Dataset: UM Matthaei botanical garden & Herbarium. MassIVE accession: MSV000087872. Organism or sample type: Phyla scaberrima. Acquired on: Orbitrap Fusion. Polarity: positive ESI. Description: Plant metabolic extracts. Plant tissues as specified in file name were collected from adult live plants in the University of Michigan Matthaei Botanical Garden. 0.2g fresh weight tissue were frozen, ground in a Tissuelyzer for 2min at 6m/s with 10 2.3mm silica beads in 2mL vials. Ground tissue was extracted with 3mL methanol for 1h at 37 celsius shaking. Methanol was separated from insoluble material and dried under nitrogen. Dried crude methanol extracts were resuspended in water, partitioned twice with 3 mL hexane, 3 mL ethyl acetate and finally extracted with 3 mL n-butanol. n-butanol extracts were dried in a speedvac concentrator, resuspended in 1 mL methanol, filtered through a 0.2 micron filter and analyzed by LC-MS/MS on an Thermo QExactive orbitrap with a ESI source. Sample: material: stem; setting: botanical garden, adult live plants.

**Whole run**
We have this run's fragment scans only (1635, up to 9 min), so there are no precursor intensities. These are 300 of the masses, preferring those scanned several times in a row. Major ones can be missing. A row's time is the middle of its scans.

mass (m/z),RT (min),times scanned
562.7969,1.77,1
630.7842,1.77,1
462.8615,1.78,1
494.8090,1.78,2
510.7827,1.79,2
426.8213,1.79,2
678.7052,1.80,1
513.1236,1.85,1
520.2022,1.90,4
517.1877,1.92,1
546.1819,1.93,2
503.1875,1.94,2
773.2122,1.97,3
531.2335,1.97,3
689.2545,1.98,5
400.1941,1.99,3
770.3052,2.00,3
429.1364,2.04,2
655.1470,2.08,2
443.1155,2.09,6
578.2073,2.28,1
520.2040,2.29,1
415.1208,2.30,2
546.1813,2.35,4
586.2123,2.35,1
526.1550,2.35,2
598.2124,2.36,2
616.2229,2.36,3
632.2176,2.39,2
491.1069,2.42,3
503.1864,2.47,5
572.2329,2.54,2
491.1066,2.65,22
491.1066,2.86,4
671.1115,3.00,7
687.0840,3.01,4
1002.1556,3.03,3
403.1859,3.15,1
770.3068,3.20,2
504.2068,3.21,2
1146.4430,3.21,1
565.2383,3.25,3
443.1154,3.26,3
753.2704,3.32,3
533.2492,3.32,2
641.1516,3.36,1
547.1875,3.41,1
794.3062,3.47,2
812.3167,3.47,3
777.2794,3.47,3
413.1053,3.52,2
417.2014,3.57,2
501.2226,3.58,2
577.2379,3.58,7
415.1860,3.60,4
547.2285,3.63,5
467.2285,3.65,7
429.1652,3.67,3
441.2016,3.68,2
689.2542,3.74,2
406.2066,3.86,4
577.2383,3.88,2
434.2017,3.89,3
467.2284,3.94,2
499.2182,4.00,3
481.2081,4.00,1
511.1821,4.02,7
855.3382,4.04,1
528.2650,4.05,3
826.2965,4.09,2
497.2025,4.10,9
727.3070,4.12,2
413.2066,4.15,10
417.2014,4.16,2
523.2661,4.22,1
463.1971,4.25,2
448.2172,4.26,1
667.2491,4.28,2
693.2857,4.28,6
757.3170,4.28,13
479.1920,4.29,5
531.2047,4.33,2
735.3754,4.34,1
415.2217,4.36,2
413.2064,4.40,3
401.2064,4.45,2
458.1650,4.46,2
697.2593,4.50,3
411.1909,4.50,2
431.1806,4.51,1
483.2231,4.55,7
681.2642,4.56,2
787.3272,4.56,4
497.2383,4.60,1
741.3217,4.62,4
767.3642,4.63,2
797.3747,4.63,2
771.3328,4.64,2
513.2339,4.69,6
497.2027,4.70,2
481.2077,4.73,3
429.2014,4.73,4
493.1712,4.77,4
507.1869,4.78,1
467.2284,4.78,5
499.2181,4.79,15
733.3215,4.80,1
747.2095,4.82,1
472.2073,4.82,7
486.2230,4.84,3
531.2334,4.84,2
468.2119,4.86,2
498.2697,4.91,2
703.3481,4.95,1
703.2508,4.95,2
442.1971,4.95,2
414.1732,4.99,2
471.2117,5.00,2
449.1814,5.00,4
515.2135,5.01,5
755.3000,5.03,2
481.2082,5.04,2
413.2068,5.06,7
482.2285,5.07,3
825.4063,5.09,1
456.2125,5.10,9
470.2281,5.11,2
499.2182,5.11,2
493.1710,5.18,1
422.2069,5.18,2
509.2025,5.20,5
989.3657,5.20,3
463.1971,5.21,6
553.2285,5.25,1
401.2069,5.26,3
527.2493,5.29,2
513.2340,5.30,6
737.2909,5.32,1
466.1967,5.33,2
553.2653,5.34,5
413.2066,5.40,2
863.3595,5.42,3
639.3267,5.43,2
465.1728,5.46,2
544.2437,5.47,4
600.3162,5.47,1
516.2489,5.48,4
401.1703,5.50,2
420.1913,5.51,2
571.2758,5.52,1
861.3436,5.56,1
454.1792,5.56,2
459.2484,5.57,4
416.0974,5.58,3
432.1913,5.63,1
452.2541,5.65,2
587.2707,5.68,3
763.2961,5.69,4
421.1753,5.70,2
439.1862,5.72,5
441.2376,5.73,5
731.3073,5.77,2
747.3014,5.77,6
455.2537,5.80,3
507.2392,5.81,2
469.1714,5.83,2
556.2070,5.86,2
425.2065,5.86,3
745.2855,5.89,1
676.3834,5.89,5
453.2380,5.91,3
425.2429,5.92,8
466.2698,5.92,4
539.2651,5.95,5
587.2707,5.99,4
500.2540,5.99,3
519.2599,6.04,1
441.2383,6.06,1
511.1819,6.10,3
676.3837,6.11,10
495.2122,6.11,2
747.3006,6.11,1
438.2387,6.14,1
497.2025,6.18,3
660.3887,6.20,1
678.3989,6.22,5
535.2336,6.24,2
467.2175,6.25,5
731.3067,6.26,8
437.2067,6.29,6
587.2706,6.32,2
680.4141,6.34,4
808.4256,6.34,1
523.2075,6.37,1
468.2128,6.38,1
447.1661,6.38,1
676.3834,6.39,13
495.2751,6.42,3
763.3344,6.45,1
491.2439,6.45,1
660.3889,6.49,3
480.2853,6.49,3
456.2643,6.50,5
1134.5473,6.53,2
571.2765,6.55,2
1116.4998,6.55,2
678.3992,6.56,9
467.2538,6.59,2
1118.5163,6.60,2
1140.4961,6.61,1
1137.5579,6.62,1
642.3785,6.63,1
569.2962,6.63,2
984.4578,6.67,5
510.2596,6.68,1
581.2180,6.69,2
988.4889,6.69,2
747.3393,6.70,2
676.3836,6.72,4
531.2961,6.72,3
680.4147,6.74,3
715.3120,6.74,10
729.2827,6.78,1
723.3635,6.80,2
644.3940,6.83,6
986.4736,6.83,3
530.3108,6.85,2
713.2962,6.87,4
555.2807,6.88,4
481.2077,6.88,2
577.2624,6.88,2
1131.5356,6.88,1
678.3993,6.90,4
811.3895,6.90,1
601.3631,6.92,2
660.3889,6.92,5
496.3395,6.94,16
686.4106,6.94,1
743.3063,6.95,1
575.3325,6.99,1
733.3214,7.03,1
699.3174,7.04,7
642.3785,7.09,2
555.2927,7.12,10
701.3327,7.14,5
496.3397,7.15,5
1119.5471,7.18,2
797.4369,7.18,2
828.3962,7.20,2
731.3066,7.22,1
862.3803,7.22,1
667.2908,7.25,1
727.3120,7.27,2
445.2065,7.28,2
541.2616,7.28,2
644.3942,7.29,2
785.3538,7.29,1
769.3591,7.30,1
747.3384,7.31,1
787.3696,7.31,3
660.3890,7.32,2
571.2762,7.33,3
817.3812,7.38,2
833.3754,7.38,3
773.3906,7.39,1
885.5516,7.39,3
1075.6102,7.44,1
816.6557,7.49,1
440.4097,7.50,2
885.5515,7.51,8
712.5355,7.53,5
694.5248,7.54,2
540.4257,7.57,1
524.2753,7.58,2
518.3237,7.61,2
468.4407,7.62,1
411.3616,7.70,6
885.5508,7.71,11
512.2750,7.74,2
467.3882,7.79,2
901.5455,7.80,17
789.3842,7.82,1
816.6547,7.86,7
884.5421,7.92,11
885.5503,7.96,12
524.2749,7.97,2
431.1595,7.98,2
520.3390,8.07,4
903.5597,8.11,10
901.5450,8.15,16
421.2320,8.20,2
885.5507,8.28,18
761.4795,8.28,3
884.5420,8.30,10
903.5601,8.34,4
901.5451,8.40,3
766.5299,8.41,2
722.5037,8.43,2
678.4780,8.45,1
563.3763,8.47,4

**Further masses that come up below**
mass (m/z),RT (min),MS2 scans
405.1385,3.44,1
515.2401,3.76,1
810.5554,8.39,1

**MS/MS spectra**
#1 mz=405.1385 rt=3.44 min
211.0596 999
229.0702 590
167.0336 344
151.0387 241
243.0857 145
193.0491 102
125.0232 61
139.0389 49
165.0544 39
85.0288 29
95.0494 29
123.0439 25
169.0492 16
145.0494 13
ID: Tentatively Kingiside, COC(=O)C1=COC(OC2OC(CO)C(O)C(O)C2O)C2C(C)OC(=O)CC12 or a related isomer (C17H24O11, [M+H]+). Confidence 0.70. Likely class: Organooxygen compounds.
Peaks: 243.0857 C11H15O6+ loss of C6H10O5 | 229.0702 C10H13O6+ loss of C7H12O5 | 211.0596 C10H11O5+ loss of C7H14O6 | 193.0491 C10H9O4+ | 167.0336 C8H7O4+ | 151.0387 C8H7O3+ | 139.0389 C7H7O3+ | 125.0232 C6H5O3+

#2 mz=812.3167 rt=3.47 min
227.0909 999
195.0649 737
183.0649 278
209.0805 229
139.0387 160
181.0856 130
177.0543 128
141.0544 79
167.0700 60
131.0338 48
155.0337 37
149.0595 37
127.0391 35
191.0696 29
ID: Tentatively COC(=O)C1=COC(OC2OC(COC3CC4C(C(=O)OC)=COC(OC5OC(CO)C(O)C(O)C5O)C4C(C)O3)C(O)C(O)C2O)C2C(C)OC(O)CC12 or a related isomer (C34H50O21, [M+NH4]+). Confidence 0.51. Likely class: Organooxygen compounds.
Peaks: 227.0909 C11H15O5+ | 209.0805 C11H13O4+ | 195.0649 C10H11O4+ | 183.0649 C9H11O4+ | 181.0856 C10H13O3+ | 177.0543 C10H9O3+ | 167.0700 C9H11O3+ | 141.0544 C7H9O3+ | 139.0387 C7H7O3+ | 131.0338 C5H7O4+
Chance of each structure for C34H50O21 [M+NH4]+: COC(=O)C1=COC(OC2OC(COC3CC4C(C(=O)OC)=COC(OC5OC(CO)C(O)C(O)C5O)C4C(C)O3)C(O)C(O)C2O)C2C(C)OC(O)CC12, p=21% | COC(=O)C1=COC(OC2OC(CO)C(O)C(O)C2O)C2C(C)OC(OC3C(OC4OC=C(C(=O)OC)C5CC(O)OC(C)C45)OC(CO)C(O)C3O)CC12 (in silico), p=3% | none of these, p=76%

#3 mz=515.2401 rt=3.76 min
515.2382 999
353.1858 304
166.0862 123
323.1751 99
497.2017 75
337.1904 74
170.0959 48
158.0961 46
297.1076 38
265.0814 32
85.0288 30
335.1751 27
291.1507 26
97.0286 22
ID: Tentatively CC=C1CN2C3CC1C(COC1OC(CO)C(O)C(O)C1O)(C(=O)OC)C2Cc1c3[nH]c2ccccc12 or a related isomer (C27H34N2O8, [M+H]+). Confidence 0.53.
Peaks: 515.2382 precursor | 353.1858 C21H25N2O3+ loss of C6H10O5 | 337.1904 C21H25N2O2+ loss of C6H10O6 | 335.1751 C21H23N2O2+ loss of C6H12O6 | 323.1751 C20H23N2O2+ loss of C7H12O6 | 297.1076 C13H17N2O6+ | 265.0814 C12H13N2O5+ | 170.0959 C12H12N+ | 166.0862 C9H12NO2+ | 158.0961 C11H12N+ | 97.0286 C5H5O2+ | 85.0288 C4H5O2+

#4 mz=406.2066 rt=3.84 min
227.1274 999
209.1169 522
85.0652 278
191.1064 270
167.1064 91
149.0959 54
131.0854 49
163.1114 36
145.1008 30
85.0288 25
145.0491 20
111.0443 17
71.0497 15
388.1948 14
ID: [M+NH4]+, C18H28O9, O=C(O)CC1CCC(=O)C1CC=CCCOC1OC(CO)C(O)C(O)C1O, 12:4+3O fatty acyl hexoside [level 2] Regioisomers cannot be ruled out by MS2. (Fatty Acyls).
Peaks: 227.1274 C12H19O4+ loss of C6H13NO5 | 209.1169 C12H17O3+ loss of C6H15NO6 | 191.1064 C12H15O2+ | 167.1064 C10H15O2+ | 163.1114 C11H15O+ | 149.0959 C10H13O+ | 145.1008 C11H13+ | 145.0491 C6H9O4+ | 131.0854 C10H11+ | 111.0443 C6H7O2+ | 85.0652 C5H9O+ | 85.0288 C4H5O2+ | 71.0497 C4H7O+

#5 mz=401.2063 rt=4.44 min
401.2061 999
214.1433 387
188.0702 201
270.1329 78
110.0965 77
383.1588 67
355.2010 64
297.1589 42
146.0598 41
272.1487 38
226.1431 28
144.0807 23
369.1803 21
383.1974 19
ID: [M+H]+ of C22H28N2O5; best candidate, uncertain: CCC1CN2C(C(=O)O)Cc3c([nH]c4ccccc34)C2CC1C(CO)C(=O)OC. Confidence 0.54. Likely class: Corynanthean-type alkaloids.
Peaks: 401.2061 precursor | 369.1803 C21H25N2O4+ loss of CH4O | 355.2010 C21H27N2O3+ loss of CH2O2 | 297.1589 C18H21N2O2+ loss of C4H8O3 | 272.1487 C13H22NO5+ loss of C9H7N | 270.1329 C13H20NO5+ loss of C9H9N | 226.1431 C12H20NO3+ loss of C10H9NO2 | 214.1433 C11H20NO3+ loss of C11H9NO2 | 188.0702 C11H10NO2+ | 146.0598 C9H8NO+ | 144.0807 C10H10N+ | 110.0965 C7H12N+
Chance of each structure for C22H28N2O5 [M+H]+: CCC1CN2C(C(=O)O)Cc3c([nH]c4ccccc34)C2CC1C(CO)C(=O)OC, p=54% | none of these, p=46%

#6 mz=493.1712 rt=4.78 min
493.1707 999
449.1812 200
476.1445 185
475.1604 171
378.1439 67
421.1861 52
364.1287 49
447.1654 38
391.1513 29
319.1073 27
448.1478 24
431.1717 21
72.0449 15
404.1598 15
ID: Tentatively CCC1(O)C(=O)OCc2c1cc1n(c2=O)Cc2c-1nc1cc3c(cc1c2CNC(=O)CCN)OCO3 or a related isomer (C25H24N4O7, [M+H]+). Confidence 0.52. Likely class: Camptothecins.
Peaks: 493.1707 precursor | 476.1445 C25H22N3O7+ loss of NH3 | 475.1604 C25H23N4O6+ loss of H2O | 449.1812 C24H25N4O5+ loss of CO2 | 447.1654 C24H23N4O5+ loss of CH2O2 | 431.1717 C24H23N4O4+ loss of CH2O3 | 421.1861 C23H25N4O4+ loss of C2O3 | 404.1598 C23H22N3O4+ loss of C2H3NO3 | 391.1513 C22H21N3O4+• | 378.1439 C21H20N3O4+ loss of C4H5NO3 | 364.1287 C20H18N3O4+ loss of C5H7NO3 | 319.1073 C19H15N2O3+ loss of C6H10N2O4 | 72.0449 C3H6NO+
Chance of each structure for C25H24N4O7 [M+H]+: CCC1(O)C(=O)OCc2c1cc1n(c2=O)Cc2c-1nc1cc3c(cc1c2CNC(=O)CCN)OCO3, p=34% | CCC1(O)C(=O)OCc2c1cc1n(c2=O)Cc2c-1nc1cc3c(cc1c2CNC(=O)C(C)N)OCO3, p=9% | CCC1(O)C(=O)OCc2c1cc1n(c2=O)Cc2cc3c(NC(=O)CCC(N)C(=O)O)cccc3nc2-1, p=4% | none of these, p=53%

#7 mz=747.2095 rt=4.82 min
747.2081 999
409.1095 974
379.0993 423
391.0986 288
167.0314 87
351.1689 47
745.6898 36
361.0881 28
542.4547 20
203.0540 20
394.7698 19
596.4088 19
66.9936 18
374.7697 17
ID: Tentatively Arillanin A, COc1cc(C=CC(=O)OC2C(O)C(CO)OC2(CO)OC2OC(COC(=O)C=Cc3cc(OC)c(O)c(OC)c3)C(O)C(O)C2O)ccc1O or a related isomer (C33H40O18, [M+Na]+). Confidence 0.52. Likely class: Cinnamic acids and derivatives.
Peaks: 747.2081 precursor | 409.1095 C17H22NaO10+ | 391.0986 C17H20NaO9+ | 379.0993 C16H20NaO9+ | 167.0314 C6H8NaO4+
Chance of each structure for C33H40O18 [M+Na]+: Arillanin A, COc1cc(C=CC(=O)OC2C(O)C(CO)OC2(CO)OC2OC(COC(=O)C=Cc3cc(OC)c(O)c(OC)c3)C(O)C(O)C2O)ccc1O, p=27% | COc1cc(C=CC(=O)OCC2OC(OC3(CO)OC(CO)C(O)C3OC(=O)C=Cc3cc(OC)c(O)c(OC)c3)C(O)C(O)C2O)ccc1O, p=13% | COc1cc(C=CC(=O)OCC2OC(CO)(OC3OC(CO)C(O)C(OC(=O)C=Cc4cc(OC)c(O)c(OC)c4)C3O)C(O)C2O)ccc1O, p=6% | COc1cc(C=CC(=O)OC2C(O)C(CO)OC(OC3(CO)OC(COC(=O)C=Cc4cc(OC)c(O)c(OC)c4)C(O)C3O)C2O)ccc1O, p=5% | none of these, p=49%

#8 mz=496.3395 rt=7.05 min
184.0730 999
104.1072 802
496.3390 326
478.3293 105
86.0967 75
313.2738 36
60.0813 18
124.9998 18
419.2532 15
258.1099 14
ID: Fragments are those of a lysophosphatidylcholine. Mass fits LPC 16:0, C24H50NO7P, as [M+H]+.
Peaks: 496.3390 precursor | 478.3293 C24H49NO6P+ loss of H2O | 184.0730 C5H15NO4P+ | 104.1072 C5H14NO+ | 86.0967 C5H12N+

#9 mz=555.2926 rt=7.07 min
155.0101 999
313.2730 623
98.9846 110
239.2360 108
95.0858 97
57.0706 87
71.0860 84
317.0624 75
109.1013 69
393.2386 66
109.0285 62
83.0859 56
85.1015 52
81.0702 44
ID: Likely the lipid LPI 16:0 (C25H49O12P, [M+H-H2O]+). Confidence 0.72.
Peaks: 393.2386 C19H38O6P+ loss of C6H10O5 | 317.0624 C9H18O10P+ | 313.2730 C19H37O3+ | 239.2360 C16H31O+ | 155.0101 C3H8O5P+ | 109.1013 C8H13+ | 109.0285 C6H5O2+ | 98.9846 H4O4P+ | 95.0858 C7H11+ | 85.1015 C6H13+ | 83.0859 C6H11+ | 81.0702 C6H9+ | 71.0860 C5H11+ | 57.0706 C4H9+

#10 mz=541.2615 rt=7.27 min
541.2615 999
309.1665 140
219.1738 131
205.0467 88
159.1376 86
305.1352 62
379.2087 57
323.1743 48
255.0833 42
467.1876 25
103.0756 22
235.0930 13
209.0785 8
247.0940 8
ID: Tentatively C=CC1C(OC2OC(CO)C(O)C(O)C2O)OC=C(C(=O)OC)C1CC(OCCCC)OCCCC or a related isomer (C25H42O11, [M+Na]+). Confidence 0.63. Likely class: Prenol lipids.
Peaks: 541.2615 precursor | 467.1876 C21H32NaO10+ loss of C4H10O | 379.2087 C19H32NaO6+ loss of C6H10O5 | 309.1665 C15H26NaO5+ | 305.1352 C15H22NaO5+ | 255.0833 C10H16NaO6+ | 247.0940 C12H16NaO4+ | 235.0930 C11H16NaO4+ | 219.1738 C15H23O+ | 209.0785 C9H14NaO4+ | 205.0467 C9H10NaO4+ | 159.1376 C9H19O2+ | 103.0756 C5H11O2+

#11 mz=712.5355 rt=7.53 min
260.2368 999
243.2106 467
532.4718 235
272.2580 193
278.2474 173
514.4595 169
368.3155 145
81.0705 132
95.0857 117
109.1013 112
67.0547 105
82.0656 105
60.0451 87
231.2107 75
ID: Tentatively the lipid HexCer 34:3;O3 (C40H73NO9, [M+H]+). Confidence 0.60.
Peaks: 532.4718 C34H62NO3+ loss of C6H12O6 | 368.3155 C22H42NO3+ | 278.2474 C18H32NO+ | 272.2580 C16H34NO2+ | 260.2368 C18H30N+ | 243.2106 C18H27+ | 231.2107 C17H27+ | 109.1013 C8H13+ | 95.0857 C7H11+ | 82.0656 C5H8N+ | 81.0705 C6H9+ | 67.0547 C5H7+ | 60.0451 C2H6NO+

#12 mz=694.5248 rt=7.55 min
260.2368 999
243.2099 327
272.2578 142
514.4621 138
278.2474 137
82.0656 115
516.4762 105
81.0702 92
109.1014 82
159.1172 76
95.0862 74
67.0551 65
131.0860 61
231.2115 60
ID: Appears at about the same time as scan 11, and together they fit one molecule, C40H73NO9, as [M+H]+ there and [M+H-H2O]+ here. Without that clue: [M+H]+ of HexCer 34:4;O2, C40H71NO8. Confidence 0.92.
Peaks: 516.4762 C34H62NO2+ loss of C6H10O6 | 514.4621 C34H60NO2+ loss of C6H12O6 | 278.2474 C18H32NO+ | 272.2578 C16H34NO2+ | 260.2368 C18H30N+ | 243.2099 C18H27+ | 159.1172 C12H15+ | 131.0860 C10H11+ | 109.1014 C8H13+ | 95.0862 C7H11+ | 82.0656 C5H8N+ | 81.0702 C6H9+ | 67.0551 C5H7+

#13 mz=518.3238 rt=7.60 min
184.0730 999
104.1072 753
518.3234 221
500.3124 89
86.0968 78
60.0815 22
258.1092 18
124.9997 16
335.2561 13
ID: lysophosphatidylcholine; LPC 18:3; C26H48NO7P; [M+H]+. The chain is known only by its carbons and double bonds.
Peaks: 518.3234 precursor | 500.3124 C26H47NO6P+ loss of H2O | 184.0730 C5H15NO4P+ | 104.1072 C5H14NO+ | 86.0968 C5H12N+

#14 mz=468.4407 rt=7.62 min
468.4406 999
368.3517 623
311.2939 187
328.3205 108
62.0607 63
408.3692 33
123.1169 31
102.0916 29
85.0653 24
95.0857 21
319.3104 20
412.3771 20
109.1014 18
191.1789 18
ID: Tentatively CCCCCCCCCCCCCCCCCC(=O)OCCN1C(C)(C)CC(O)CC1(C)C or a related isomer (C29H57NO3, [M+H]+). Confidence 0.70. Likely class: Fatty Acyls.
Peaks: 468.4406 precursor | 368.3517 C23H46NO2+ loss of C6H12O | 328.3205 C20H42NO2+ loss of C9H16O | 311.2939 C20H39O2+ loss of C9H19NO | 123.1169 C9H15+ | 102.0916 C5H12NO+ | 62.0607 C2H8NO+

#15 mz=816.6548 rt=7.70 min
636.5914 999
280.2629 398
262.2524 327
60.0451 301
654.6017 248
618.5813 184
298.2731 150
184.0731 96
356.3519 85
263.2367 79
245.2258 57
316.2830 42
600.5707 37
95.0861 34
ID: Tentatively the lipid HexCer 40:1;O4 (C46H89NO10, [M+H]+). Confidence 0.68.
Peaks: 654.6017 C40H80NO5+ loss of C6H10O5 | 636.5914 C40H78NO4+ loss of C6H12O6 | 618.5813 C40H76NO3+ loss of C6H14O7 | 356.3519 C22H46NO2+ | 298.2731 C18H36NO2+ | 280.2629 C18H34NO+ | 263.2367 C18H31O+ | 262.2524 C18H32N+ | 245.2258 C18H29+ | 60.0451 C2H6NO+

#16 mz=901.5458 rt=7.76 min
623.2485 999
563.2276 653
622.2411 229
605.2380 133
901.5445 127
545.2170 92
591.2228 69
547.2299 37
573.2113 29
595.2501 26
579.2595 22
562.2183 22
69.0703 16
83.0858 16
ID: Tentatively C=CC1=C(C)C2=NC1=CC1=NC(=C(CC)C1=CO)C=c1[nH]c3c(c1C)C(=O)C(O)(C(=O)OC)C=3C1=NC(=C2)C(C)C1CCC(=O)OCC=C(C)CCCC(C)CCCC(C)CCCC(C)C or a related isomer (C55H72N4O7, [M+H]+). Confidence 0.51.
Peaks: 901.5445 precursor | 623.2485 C35H35N4O7+ | 622.2411 C35H34N4O7+• | 605.2380 C35H33N4O6+ | 591.2228 C34H31N4O6+ | 563.2276 C33H31N4O5+ | 545.2170 C33H29N4O4+

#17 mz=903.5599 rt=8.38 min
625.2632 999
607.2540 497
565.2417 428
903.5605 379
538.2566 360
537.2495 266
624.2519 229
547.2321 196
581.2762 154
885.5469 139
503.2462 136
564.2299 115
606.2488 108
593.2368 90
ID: Tentatively C=Cc1c(C)c2cc3nc(c4c5nc(cc6[nH]c(cc1[nH]2)c(C)c6CC)C(C)=C5C(=O)OC4(O)C(=O)OC)C(CCC(=O)OCC=C(C)CCCC(C)CCCC(C)CCCC(C)C)C3C or a related isomer (C55H74N4O7, [M+H]+). Confidence 0.62. Likely class: Tetrapyrroles and derivatives.
Peaks: 903.5605 precursor | 625.2632 C35H37N4O7+ | 607.2540 C35H35N4O6+ | 606.2488 C37H36NO7+ | 547.2321 C33H31N4O4+ | 537.2495 C32H33N4O4+ | 503.2462 C34H33NO3+•

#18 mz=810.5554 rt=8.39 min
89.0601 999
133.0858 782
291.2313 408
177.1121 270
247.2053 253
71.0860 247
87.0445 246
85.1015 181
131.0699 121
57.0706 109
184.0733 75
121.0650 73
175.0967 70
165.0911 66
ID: Tentatively CCCCCCCCCc1ccc(OCCOCCOCCOCCOCCOCCOCCOCCOCCOCCOCCOCCOCCO)cc1 or a related isomer (C41H76O14, [M+NH4]+). Confidence 0.52.
Peaks: 291.2313 C19H31O2+ | 247.2053 C17H27O+ | 177.1121 C8H17O4+ | 175.0967 C8H15O4+ | 165.0911 C10H13O2+ | 133.0858 C6H13O3+ | 131.0699 C6H11O3+ | 121.0650 C8H9O+ | 89.0601 C4H9O2+ | 87.0445 C4H7O2+ | 85.1015 C6H13+ | 71.0860 C5H11+ | 57.0706 C4H9+
Chance of each structure for C41H76O14 [M+NH4]+: CCCCCCCCCc1ccc(OCCOCCOCCOCCOCCOCCOCCOCCOCCOCCOCCOCCOCCO)cc1, p=23% | CCCCCCC(C)(C)c1ccc(OCCOCCOCCOCCOCCOCCOCCOCCOCCOCCOCCOCCOCCO)cc1, p=5% | CCC(C)CCC(CC)c1ccc(OCCOCCOCCOCCOCCOCCOCCOCCOCCOCCOCCOCCOCCO)cc1, p=5% | CCCCCC(C)(CC)c1ccc(OCCOCCOCCOCCOCCOCCOCCOCCOCCOCCOCCOCCOCCO)cc1, p=3% | none of these, p=64%

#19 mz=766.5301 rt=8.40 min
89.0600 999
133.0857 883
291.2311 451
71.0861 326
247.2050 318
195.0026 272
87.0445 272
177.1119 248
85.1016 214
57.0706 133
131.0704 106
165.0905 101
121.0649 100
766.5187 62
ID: Tentatively CCCCCCCCCc1ccc(OCCOCCOCCOCCOCCOCCOCCOCCOCCOCCOCCOCCO)cc1 or a related isomer (C39H72O13, [M+NH4]+). Confidence 0.52.
Peaks: 291.2311 C19H31O2+ | 247.2050 C17H27O+ | 177.1119 C8H17O4+ | 165.0905 C10H13O2+ | 133.0857 C6H13O3+ | 131.0704 C6H11O3+ | 121.0649 C8H9O+ | 89.0600 C4H9O2+ | 87.0445 C4H7O2+ | 85.1016 C6H13+ | 71.0861 C5H11+ | 57.0706 C4H9+
Chance of each structure for C39H72O13 [M+NH4]+: CCCCCCCCCc1ccc(OCCOCCOCCOCCOCCOCCOCCOCCOCCOCCOCCOCCO)cc1, p=33% | CCCCCCC(C)(C)c1ccc(OCCOCCOCCOCCOCCOCCOCCOCCOCCOCCOCCOCCO)cc1, p=4% | none of these, p=63%

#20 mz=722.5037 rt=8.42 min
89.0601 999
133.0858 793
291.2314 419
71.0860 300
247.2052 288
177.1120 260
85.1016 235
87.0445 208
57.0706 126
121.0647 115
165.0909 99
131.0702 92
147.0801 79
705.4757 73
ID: Tentatively CCCCCCCCCc1ccc(OCCOCCOCCOCCOCCOCCOCCOCCOCCOCCOCCO)cc1 or a related isomer (C37H68O12, [M+NH4]+). Confidence 0.53. Likely class: Phenol ethers.
Peaks: 705.4757 C37H69O12+ loss of NH3 | 291.2314 C19H31O2+ | 247.2052 C17H27O+ | 177.1120 C8H17O4+ | 165.0909 C10H13O2+ | 147.0801 C10H11O+ | 133.0858 C6H13O3+ | 131.0702 C6H11O3+ | 121.0647 C8H9O+ | 89.0601 C4H9O2+ | 87.0445 C4H7O2+ | 85.1016 C6H13+ | 71.0860 C5H11+ | 57.0706 C4H9+
Chance of each structure for C37H68O12 [M+NH4]+: CCCCCCCCCc1ccc(OCCOCCOCCOCCOCCOCCOCCOCCOCCOCCOCCO)cc1, p=37% | CCCCCCC(C)(C)c1ccc(OCCOCCOCCOCCOCCOCCOCCOCCOCCOCCOCCO)cc1, p=11% | CCC(C)CCC(CC)c1ccc(OCCOCCOCCOCCOCCOCCOCCOCCOCCOCCOCCO)cc1, p=6% | none of these, p=46%

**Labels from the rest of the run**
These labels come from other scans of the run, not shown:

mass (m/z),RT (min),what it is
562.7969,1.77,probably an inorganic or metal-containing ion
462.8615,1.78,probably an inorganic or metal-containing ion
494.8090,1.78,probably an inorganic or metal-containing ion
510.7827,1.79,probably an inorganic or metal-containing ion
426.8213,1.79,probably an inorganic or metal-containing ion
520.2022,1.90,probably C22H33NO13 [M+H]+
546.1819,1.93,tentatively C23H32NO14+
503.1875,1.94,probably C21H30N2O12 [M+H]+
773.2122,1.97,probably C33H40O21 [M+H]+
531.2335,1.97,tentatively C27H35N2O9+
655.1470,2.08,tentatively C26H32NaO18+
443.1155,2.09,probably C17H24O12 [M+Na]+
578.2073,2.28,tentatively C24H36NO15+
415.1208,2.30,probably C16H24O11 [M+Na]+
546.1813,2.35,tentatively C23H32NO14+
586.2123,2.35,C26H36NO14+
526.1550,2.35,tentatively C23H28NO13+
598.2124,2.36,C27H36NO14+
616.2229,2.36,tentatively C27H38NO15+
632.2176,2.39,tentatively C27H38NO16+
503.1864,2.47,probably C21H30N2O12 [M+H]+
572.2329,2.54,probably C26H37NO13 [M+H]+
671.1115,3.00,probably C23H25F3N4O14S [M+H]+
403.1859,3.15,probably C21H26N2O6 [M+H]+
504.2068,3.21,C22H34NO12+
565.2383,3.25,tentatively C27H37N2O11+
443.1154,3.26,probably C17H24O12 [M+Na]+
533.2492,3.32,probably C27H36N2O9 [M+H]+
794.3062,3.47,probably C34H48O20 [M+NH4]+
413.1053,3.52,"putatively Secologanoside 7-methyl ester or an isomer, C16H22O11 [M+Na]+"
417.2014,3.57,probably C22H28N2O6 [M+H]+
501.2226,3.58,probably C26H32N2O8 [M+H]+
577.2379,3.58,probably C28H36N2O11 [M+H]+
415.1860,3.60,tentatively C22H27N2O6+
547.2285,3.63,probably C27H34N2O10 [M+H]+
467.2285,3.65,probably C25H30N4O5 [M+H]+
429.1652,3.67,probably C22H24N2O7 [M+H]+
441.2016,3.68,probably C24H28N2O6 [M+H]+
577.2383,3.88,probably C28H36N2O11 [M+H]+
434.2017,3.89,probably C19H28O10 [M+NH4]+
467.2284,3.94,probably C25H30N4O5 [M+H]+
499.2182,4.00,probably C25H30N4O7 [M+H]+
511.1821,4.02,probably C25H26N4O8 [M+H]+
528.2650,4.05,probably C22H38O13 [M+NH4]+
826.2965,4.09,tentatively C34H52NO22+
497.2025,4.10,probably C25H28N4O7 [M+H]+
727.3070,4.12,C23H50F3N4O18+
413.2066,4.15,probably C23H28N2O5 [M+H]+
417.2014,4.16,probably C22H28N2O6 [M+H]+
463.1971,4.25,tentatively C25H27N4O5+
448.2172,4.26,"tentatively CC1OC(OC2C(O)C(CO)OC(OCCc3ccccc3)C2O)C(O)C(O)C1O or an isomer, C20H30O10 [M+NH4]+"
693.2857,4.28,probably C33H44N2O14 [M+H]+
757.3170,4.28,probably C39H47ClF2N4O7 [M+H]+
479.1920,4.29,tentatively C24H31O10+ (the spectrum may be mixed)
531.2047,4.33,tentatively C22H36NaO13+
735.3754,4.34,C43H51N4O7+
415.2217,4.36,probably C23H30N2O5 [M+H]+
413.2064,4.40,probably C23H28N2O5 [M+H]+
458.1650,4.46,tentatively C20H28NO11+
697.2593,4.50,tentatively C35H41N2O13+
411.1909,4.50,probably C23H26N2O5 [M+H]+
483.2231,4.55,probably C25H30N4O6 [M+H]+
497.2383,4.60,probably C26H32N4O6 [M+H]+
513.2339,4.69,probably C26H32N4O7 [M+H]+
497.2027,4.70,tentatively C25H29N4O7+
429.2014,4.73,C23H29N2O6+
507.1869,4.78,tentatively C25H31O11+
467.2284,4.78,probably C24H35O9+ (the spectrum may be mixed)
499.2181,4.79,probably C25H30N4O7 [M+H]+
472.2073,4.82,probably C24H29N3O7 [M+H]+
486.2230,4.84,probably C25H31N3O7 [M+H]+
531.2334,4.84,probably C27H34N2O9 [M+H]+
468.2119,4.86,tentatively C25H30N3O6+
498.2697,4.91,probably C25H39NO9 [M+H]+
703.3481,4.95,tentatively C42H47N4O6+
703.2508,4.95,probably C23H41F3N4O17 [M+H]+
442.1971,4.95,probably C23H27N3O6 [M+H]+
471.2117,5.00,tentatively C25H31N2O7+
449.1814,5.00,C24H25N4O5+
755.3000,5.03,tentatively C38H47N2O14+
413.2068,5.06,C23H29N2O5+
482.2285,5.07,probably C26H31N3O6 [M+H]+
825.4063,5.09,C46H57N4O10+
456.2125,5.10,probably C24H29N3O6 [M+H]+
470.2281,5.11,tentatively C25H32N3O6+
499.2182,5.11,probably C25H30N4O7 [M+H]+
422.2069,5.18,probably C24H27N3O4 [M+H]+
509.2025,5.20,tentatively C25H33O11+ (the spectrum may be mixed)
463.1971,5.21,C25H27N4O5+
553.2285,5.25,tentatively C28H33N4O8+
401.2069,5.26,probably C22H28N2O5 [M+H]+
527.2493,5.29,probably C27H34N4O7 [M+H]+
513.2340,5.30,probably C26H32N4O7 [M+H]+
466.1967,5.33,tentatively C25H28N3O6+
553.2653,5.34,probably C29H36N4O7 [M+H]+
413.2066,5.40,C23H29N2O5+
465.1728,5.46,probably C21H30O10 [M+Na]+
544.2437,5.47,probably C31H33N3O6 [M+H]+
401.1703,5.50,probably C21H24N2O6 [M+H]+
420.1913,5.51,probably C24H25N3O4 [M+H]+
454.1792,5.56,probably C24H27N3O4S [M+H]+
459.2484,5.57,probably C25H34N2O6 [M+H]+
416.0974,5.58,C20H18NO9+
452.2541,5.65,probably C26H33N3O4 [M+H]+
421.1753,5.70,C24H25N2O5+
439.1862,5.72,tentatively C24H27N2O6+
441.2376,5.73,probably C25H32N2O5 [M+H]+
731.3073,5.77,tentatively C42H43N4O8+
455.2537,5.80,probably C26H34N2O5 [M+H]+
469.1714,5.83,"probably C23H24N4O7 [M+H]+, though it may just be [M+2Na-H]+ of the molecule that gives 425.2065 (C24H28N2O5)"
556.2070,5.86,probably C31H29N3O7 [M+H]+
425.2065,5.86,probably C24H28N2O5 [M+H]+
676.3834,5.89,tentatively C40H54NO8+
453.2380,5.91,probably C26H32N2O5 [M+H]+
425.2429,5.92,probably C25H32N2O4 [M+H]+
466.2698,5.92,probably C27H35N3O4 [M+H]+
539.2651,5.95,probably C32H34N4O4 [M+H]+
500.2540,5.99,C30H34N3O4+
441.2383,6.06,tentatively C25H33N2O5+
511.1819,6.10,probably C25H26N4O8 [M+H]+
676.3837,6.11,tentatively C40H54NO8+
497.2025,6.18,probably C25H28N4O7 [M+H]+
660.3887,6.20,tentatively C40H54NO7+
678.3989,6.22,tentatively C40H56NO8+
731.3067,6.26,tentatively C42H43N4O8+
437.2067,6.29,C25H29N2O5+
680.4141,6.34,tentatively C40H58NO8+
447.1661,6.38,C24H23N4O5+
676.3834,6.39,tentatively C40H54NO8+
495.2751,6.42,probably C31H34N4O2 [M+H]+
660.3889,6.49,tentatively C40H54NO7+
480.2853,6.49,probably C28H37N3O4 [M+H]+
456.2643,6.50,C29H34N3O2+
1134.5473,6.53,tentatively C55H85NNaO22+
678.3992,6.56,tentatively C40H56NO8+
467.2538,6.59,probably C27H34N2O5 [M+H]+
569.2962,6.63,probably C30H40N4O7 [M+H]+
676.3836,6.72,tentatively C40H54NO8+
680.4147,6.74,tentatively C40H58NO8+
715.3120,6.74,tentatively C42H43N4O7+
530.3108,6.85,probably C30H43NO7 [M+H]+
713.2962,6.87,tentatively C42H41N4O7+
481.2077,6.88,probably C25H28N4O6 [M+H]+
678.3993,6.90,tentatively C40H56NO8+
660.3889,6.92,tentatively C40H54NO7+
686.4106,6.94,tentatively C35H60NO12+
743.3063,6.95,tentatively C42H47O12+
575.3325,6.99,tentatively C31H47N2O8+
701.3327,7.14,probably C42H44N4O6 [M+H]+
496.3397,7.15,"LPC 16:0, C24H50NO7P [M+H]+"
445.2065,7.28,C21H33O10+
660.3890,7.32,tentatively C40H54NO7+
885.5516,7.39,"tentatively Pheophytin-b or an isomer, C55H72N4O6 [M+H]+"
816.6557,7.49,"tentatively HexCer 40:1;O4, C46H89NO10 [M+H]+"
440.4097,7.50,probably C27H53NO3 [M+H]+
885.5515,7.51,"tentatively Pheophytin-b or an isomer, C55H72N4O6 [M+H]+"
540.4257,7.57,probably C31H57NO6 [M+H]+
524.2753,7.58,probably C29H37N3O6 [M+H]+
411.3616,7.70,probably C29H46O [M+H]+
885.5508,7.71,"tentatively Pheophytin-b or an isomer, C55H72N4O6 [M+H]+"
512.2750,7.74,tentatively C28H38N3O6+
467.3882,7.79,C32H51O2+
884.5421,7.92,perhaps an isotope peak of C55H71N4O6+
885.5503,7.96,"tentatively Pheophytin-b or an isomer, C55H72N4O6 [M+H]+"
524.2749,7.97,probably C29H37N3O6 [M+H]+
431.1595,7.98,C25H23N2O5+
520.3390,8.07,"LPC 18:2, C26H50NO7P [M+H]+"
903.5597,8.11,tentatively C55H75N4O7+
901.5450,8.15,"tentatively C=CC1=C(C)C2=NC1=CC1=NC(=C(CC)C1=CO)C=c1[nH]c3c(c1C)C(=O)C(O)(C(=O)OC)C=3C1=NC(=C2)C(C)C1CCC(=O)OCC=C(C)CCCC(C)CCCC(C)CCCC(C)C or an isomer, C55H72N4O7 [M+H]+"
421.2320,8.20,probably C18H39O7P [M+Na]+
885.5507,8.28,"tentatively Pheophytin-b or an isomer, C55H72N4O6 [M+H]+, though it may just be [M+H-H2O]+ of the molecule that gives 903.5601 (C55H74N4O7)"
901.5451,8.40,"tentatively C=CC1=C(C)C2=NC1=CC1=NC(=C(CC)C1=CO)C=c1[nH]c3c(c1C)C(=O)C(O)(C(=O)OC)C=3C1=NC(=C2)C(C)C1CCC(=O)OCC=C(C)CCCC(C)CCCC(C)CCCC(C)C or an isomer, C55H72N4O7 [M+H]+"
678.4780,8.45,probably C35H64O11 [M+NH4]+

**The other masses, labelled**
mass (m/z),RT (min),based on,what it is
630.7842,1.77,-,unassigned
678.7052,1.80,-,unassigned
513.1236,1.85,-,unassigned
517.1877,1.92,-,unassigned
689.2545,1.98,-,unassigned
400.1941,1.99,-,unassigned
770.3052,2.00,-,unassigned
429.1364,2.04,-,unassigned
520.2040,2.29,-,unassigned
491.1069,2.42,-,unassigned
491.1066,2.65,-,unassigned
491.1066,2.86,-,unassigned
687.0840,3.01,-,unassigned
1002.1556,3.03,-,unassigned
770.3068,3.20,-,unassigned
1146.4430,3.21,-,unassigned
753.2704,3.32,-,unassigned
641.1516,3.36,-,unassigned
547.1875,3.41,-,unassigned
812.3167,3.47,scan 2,"tentatively COC(=O)C1=COC(OC2OC(COC3CC4C(C(=O)OC)=COC(OC5OC(CO)C(O)C(O)C5O)C4C(C)O3)C(O)C(O)C2O)C2C(C)OC(O)CC12 or an isomer, C34H50O21 [M+NH4]+"
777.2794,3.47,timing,probably [M+H-H2O]+ of the molecule that gives 812.3167 (C34H50O21)
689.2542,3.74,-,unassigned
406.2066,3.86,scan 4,"putatively 12:4+3O fatty acyl hexoside or an isomer, C18H28O9 [M+NH4]+"
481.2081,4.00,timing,probably [M+H-H2O]+ of the molecule that gives 499.2182 (C25H30N4O7)
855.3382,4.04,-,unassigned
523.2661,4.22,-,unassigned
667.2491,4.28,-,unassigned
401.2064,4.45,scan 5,"tentatively CCC1CN2C(C(=O)O)Cc3c([nH]c4ccccc34)C2CC1C(CO)C(=O)OC, C22H28N2O5 [M+H]+"
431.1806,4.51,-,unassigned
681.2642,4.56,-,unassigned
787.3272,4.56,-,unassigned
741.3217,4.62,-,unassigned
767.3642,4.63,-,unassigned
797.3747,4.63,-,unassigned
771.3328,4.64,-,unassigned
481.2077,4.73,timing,probably [M+H-H2O]+ of the molecule that gives 499.2181 (C25H30N4O7)
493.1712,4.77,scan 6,"tentatively CCC1(O)C(=O)OCc2c1cc1n(c2=O)Cc2c-1nc1cc3c(cc1c2CNC(=O)CCN)OCO3 or an isomer, C25H24N4O7 [M+H]+"
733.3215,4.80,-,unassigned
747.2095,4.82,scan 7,"tentatively Arillanin A or an isomer, C33H40O18 [M+Na]+"
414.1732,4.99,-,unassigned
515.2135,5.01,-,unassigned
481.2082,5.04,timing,probably [M+H-H2O]+ of the molecule that gives 499.2182 (C25H30N4O7)
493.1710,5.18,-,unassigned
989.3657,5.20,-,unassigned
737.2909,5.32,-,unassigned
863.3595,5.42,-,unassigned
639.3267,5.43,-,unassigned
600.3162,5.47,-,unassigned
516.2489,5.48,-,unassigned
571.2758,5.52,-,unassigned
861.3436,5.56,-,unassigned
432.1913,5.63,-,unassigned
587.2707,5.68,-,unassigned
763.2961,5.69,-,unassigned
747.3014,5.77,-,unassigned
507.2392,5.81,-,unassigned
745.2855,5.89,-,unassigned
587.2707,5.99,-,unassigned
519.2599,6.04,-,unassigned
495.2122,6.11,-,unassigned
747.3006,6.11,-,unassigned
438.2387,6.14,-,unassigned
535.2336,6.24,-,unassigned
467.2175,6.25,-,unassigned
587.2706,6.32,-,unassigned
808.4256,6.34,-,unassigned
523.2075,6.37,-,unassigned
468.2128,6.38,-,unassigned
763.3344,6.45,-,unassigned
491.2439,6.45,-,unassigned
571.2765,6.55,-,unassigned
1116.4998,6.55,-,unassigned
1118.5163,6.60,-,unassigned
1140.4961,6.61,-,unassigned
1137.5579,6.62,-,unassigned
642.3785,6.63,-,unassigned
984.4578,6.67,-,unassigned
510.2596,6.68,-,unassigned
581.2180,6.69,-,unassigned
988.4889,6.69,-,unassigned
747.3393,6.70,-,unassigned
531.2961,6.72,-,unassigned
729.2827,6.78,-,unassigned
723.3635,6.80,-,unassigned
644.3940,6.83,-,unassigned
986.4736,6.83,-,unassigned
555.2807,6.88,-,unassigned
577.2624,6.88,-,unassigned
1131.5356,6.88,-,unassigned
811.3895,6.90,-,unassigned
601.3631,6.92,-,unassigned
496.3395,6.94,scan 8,"LPC 16:0, C24H50NO7P [M+H]+"
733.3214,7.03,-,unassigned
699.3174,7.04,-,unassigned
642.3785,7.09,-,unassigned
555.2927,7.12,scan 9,"likely LPI 16:0, C25H49O12P [M+H-H2O]+"
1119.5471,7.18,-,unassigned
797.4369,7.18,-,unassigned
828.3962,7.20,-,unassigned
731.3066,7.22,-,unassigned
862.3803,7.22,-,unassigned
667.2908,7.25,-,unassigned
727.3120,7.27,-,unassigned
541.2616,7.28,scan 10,"tentatively C=CC1C(OC2OC(CO)C(O)C(O)C2O)OC=C(C(=O)OC)C1CC(OCCCC)OCCCC or an isomer, C25H42O11 [M+Na]+"
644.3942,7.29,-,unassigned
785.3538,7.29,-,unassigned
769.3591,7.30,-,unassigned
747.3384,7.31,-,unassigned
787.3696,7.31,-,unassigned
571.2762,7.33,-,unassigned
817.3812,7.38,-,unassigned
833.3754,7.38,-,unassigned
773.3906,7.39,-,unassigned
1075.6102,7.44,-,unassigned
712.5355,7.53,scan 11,"tentatively HexCer 34:3;O3, C40H73NO9 [M+H]+"
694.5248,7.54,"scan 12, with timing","HexCer 34:4;O2, C40H71NO8 [M+H]+, though it may just be [M+H-H2O]+ of the molecule that gives 712.5355 (tentatively HexCer 34:3;O3)"
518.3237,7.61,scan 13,"LPC 18:3, C26H48NO7P [M+H]+"
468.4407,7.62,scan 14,"tentatively CCCCCCCCCCCCCCCCCC(=O)OCCN1C(C)(C)CC(O)CC1(C)C or an isomer, C29H57NO3 [M+H]+, usually a lab contaminant"
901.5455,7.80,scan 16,"tentatively C=CC1=C(C)C2=NC1=CC1=NC(=C(CC)C1=CO)C=c1[nH]c3c(c1C)C(=O)C(O)(C(=O)OC)C=3C1=NC(=C2)C(C)C1CCC(=O)OCC=C(C)CCCC(C)CCCC(C)CCCC(C)C or an isomer, C55H72N4O7 [M+H]+"
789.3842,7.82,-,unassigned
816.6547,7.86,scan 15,"tentatively HexCer 40:1;O4, C46H89NO10 [M+H]+"
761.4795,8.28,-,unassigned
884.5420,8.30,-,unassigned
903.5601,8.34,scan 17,"tentatively C=Cc1c(C)c2cc3nc(c4c5nc(cc6[nH]c(cc1[nH]2)c(C)c6CC)C(C)=C5C(=O)OC4(O)C(=O)OC)C(CCC(=O)OCC=C(C)CCCC(C)CCCC(C)CCCC(C)C)C3C or an isomer, C55H74N4O7 [M+H]+"
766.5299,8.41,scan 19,"tentatively CCCCCCCCCc1ccc(OCCOCCOCCOCCOCCOCCOCCOCCOCCOCCOCCOCCO)cc1 or an isomer, C39H72O13 [M+NH4]+, usually a lab contaminant"
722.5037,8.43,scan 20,"tentatively CCCCCCCCCc1ccc(OCCOCCOCCOCCOCCOCCOCCOCCOCCOCCOCCO)cc1 or an isomer, C37H68O12 [M+NH4]+, usually a lab contaminant"
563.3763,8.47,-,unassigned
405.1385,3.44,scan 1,"tentatively Kingiside or an isomer, C17H24O11 [M+H]+"
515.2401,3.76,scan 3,"tentatively CC=C1CN2C3CC1C(COC1OC(CO)C(O)C(O)C1O)(C(=O)OC)C2Cc1c3[nH]c2ccccc12 or an isomer, C27H34N2O8 [M+H]+"
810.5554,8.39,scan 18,"tentatively CCCCCCCCCc1ccc(OCCOCCOCCOCCOCCOCCOCCOCCOCCOCCOCCOCCOCCO)cc1 or an isomer, C41H76O14 [M+NH4]+, usually a lab contaminant"

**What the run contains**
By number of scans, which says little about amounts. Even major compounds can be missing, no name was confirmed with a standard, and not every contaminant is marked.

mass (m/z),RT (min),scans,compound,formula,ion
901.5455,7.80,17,tentatively C=CC1=C(C)C2=NC1=CC1=NC(=C(CC)C1=CO)C=c1[nH]c3c(c1C)C(=O)C(O)(C(=O)OC)C=3C1=NC(=C2)C(C)C1CCC(=O)OCC=C(C)CCCC(C)CCCC(C)CCCC(C)C or an isomer,C55H72N4O7,[M+H]+
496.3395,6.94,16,LPC 16:0,C24H50NO7P,[M+H]+
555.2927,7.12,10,likely LPI 16:0,C25H49O12P,[M+H-H2O]+
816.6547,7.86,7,tentatively HexCer 40:1;O4,C46H89NO10,[M+H]+
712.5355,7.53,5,tentatively HexCer 34:3;O3,C40H73NO9,[M+H]+
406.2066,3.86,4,putatively 12:4+3O fatty acyl hexoside or an isomer,C18H28O9,[M+NH4]+
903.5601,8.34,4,tentatively C=Cc1c(C)c2cc3nc(c4c5nc(cc6[nH]c(cc1[nH]2)c(C)c6CC)C(C)=C5C(=O)OC4(O)C(=O)OC)C(CCC(=O)OCC=C(C)CCCC(C)CCCC(C)CCCC(C)C)C3C or an isomer,C55H74N4O7,[M+H]+
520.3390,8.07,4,LPC 18:2,C26H50NO7P,[M+H]+
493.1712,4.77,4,tentatively CCC1(O)C(=O)OCc2c1cc1n(c2=O)Cc2c-1nc1cc3c(cc1c2CNC(=O)CCN)OCO3 or an isomer,C25H24N4O7,[M+H]+
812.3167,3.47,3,tentatively COC(=O)C1=COC(OC2OC(COC3CC4C(C(=O)OC)=COC(OC5OC(CO)C(O)C(O)C5O)C4C(C)O3)C(O)C(O)C2O)C2C(C)OC(O)CC12 or an isomer,C34H50O21,[M+NH4]+
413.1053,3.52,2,putatively Secologanoside 7-methyl ester or an isomer,C16H22O11,[M+Na]+
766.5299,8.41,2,"tentatively CCCCCCCCCc1ccc(OCCOCCOCCOCCOCCOCCOCCOCCOCCOCCOCCOCCO)cc1 or an isomer, usually a lab contaminant",C39H72O13,[M+NH4]+
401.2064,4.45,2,tentatively CCC1CN2C(C(=O)O)Cc3c([nH]c4ccccc34)C2CC1C(CO)C(=O)OC,C22H28N2O5,[M+H]+
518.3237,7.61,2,LPC 18:3,C26H48NO7P,[M+H]+
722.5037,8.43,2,"tentatively CCCCCCCCCc1ccc(OCCOCCOCCOCCOCCOCCOCCOCCOCCOCCOCCO)cc1 or an isomer, usually a lab contaminant",C37H68O12,[M+NH4]+
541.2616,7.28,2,tentatively C=CC1C(OC2OC(CO)C(O)C(O)C2O)OC=C(C(=O)OC)C1CC(OCCCC)OCCCC or an isomer,C25H42O11,[M+Na]+
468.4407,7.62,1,"tentatively CCCCCCCCCCCCCCCCCC(=O)OCCN1C(C)(C)CC(O)CC1(C)C or an isomer, usually a lab contaminant",C29H57NO3,[M+H]+
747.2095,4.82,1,tentatively Arillanin A or an isomer,C33H40O18,[M+Na]+
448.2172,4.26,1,tentatively CC1OC(OC2C(O)C(CO)OC(OCCc3ccccc3)C2O)C(O)C(O)C1O or an isomer,C20H30O10,[M+NH4]+
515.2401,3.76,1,tentatively CC=C1CN2C3CC1C(COC1OC(CO)C(O)C(O)C1O)(C(=O)OC)C2Cc1c3[nH]c2ccccc12 or an isomer,C27H34N2O8,[M+H]+
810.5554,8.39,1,"tentatively CCCCCCCCCc1ccc(OCCOCCOCCOCCOCCOCCOCCOCCOCCOCCOCCOCCOCCO)cc1 or an isomer, usually a lab contaminant",C41H76O14,[M+NH4]+
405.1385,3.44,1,tentatively Kingiside or an isomer,C17H24O11,[M+H]+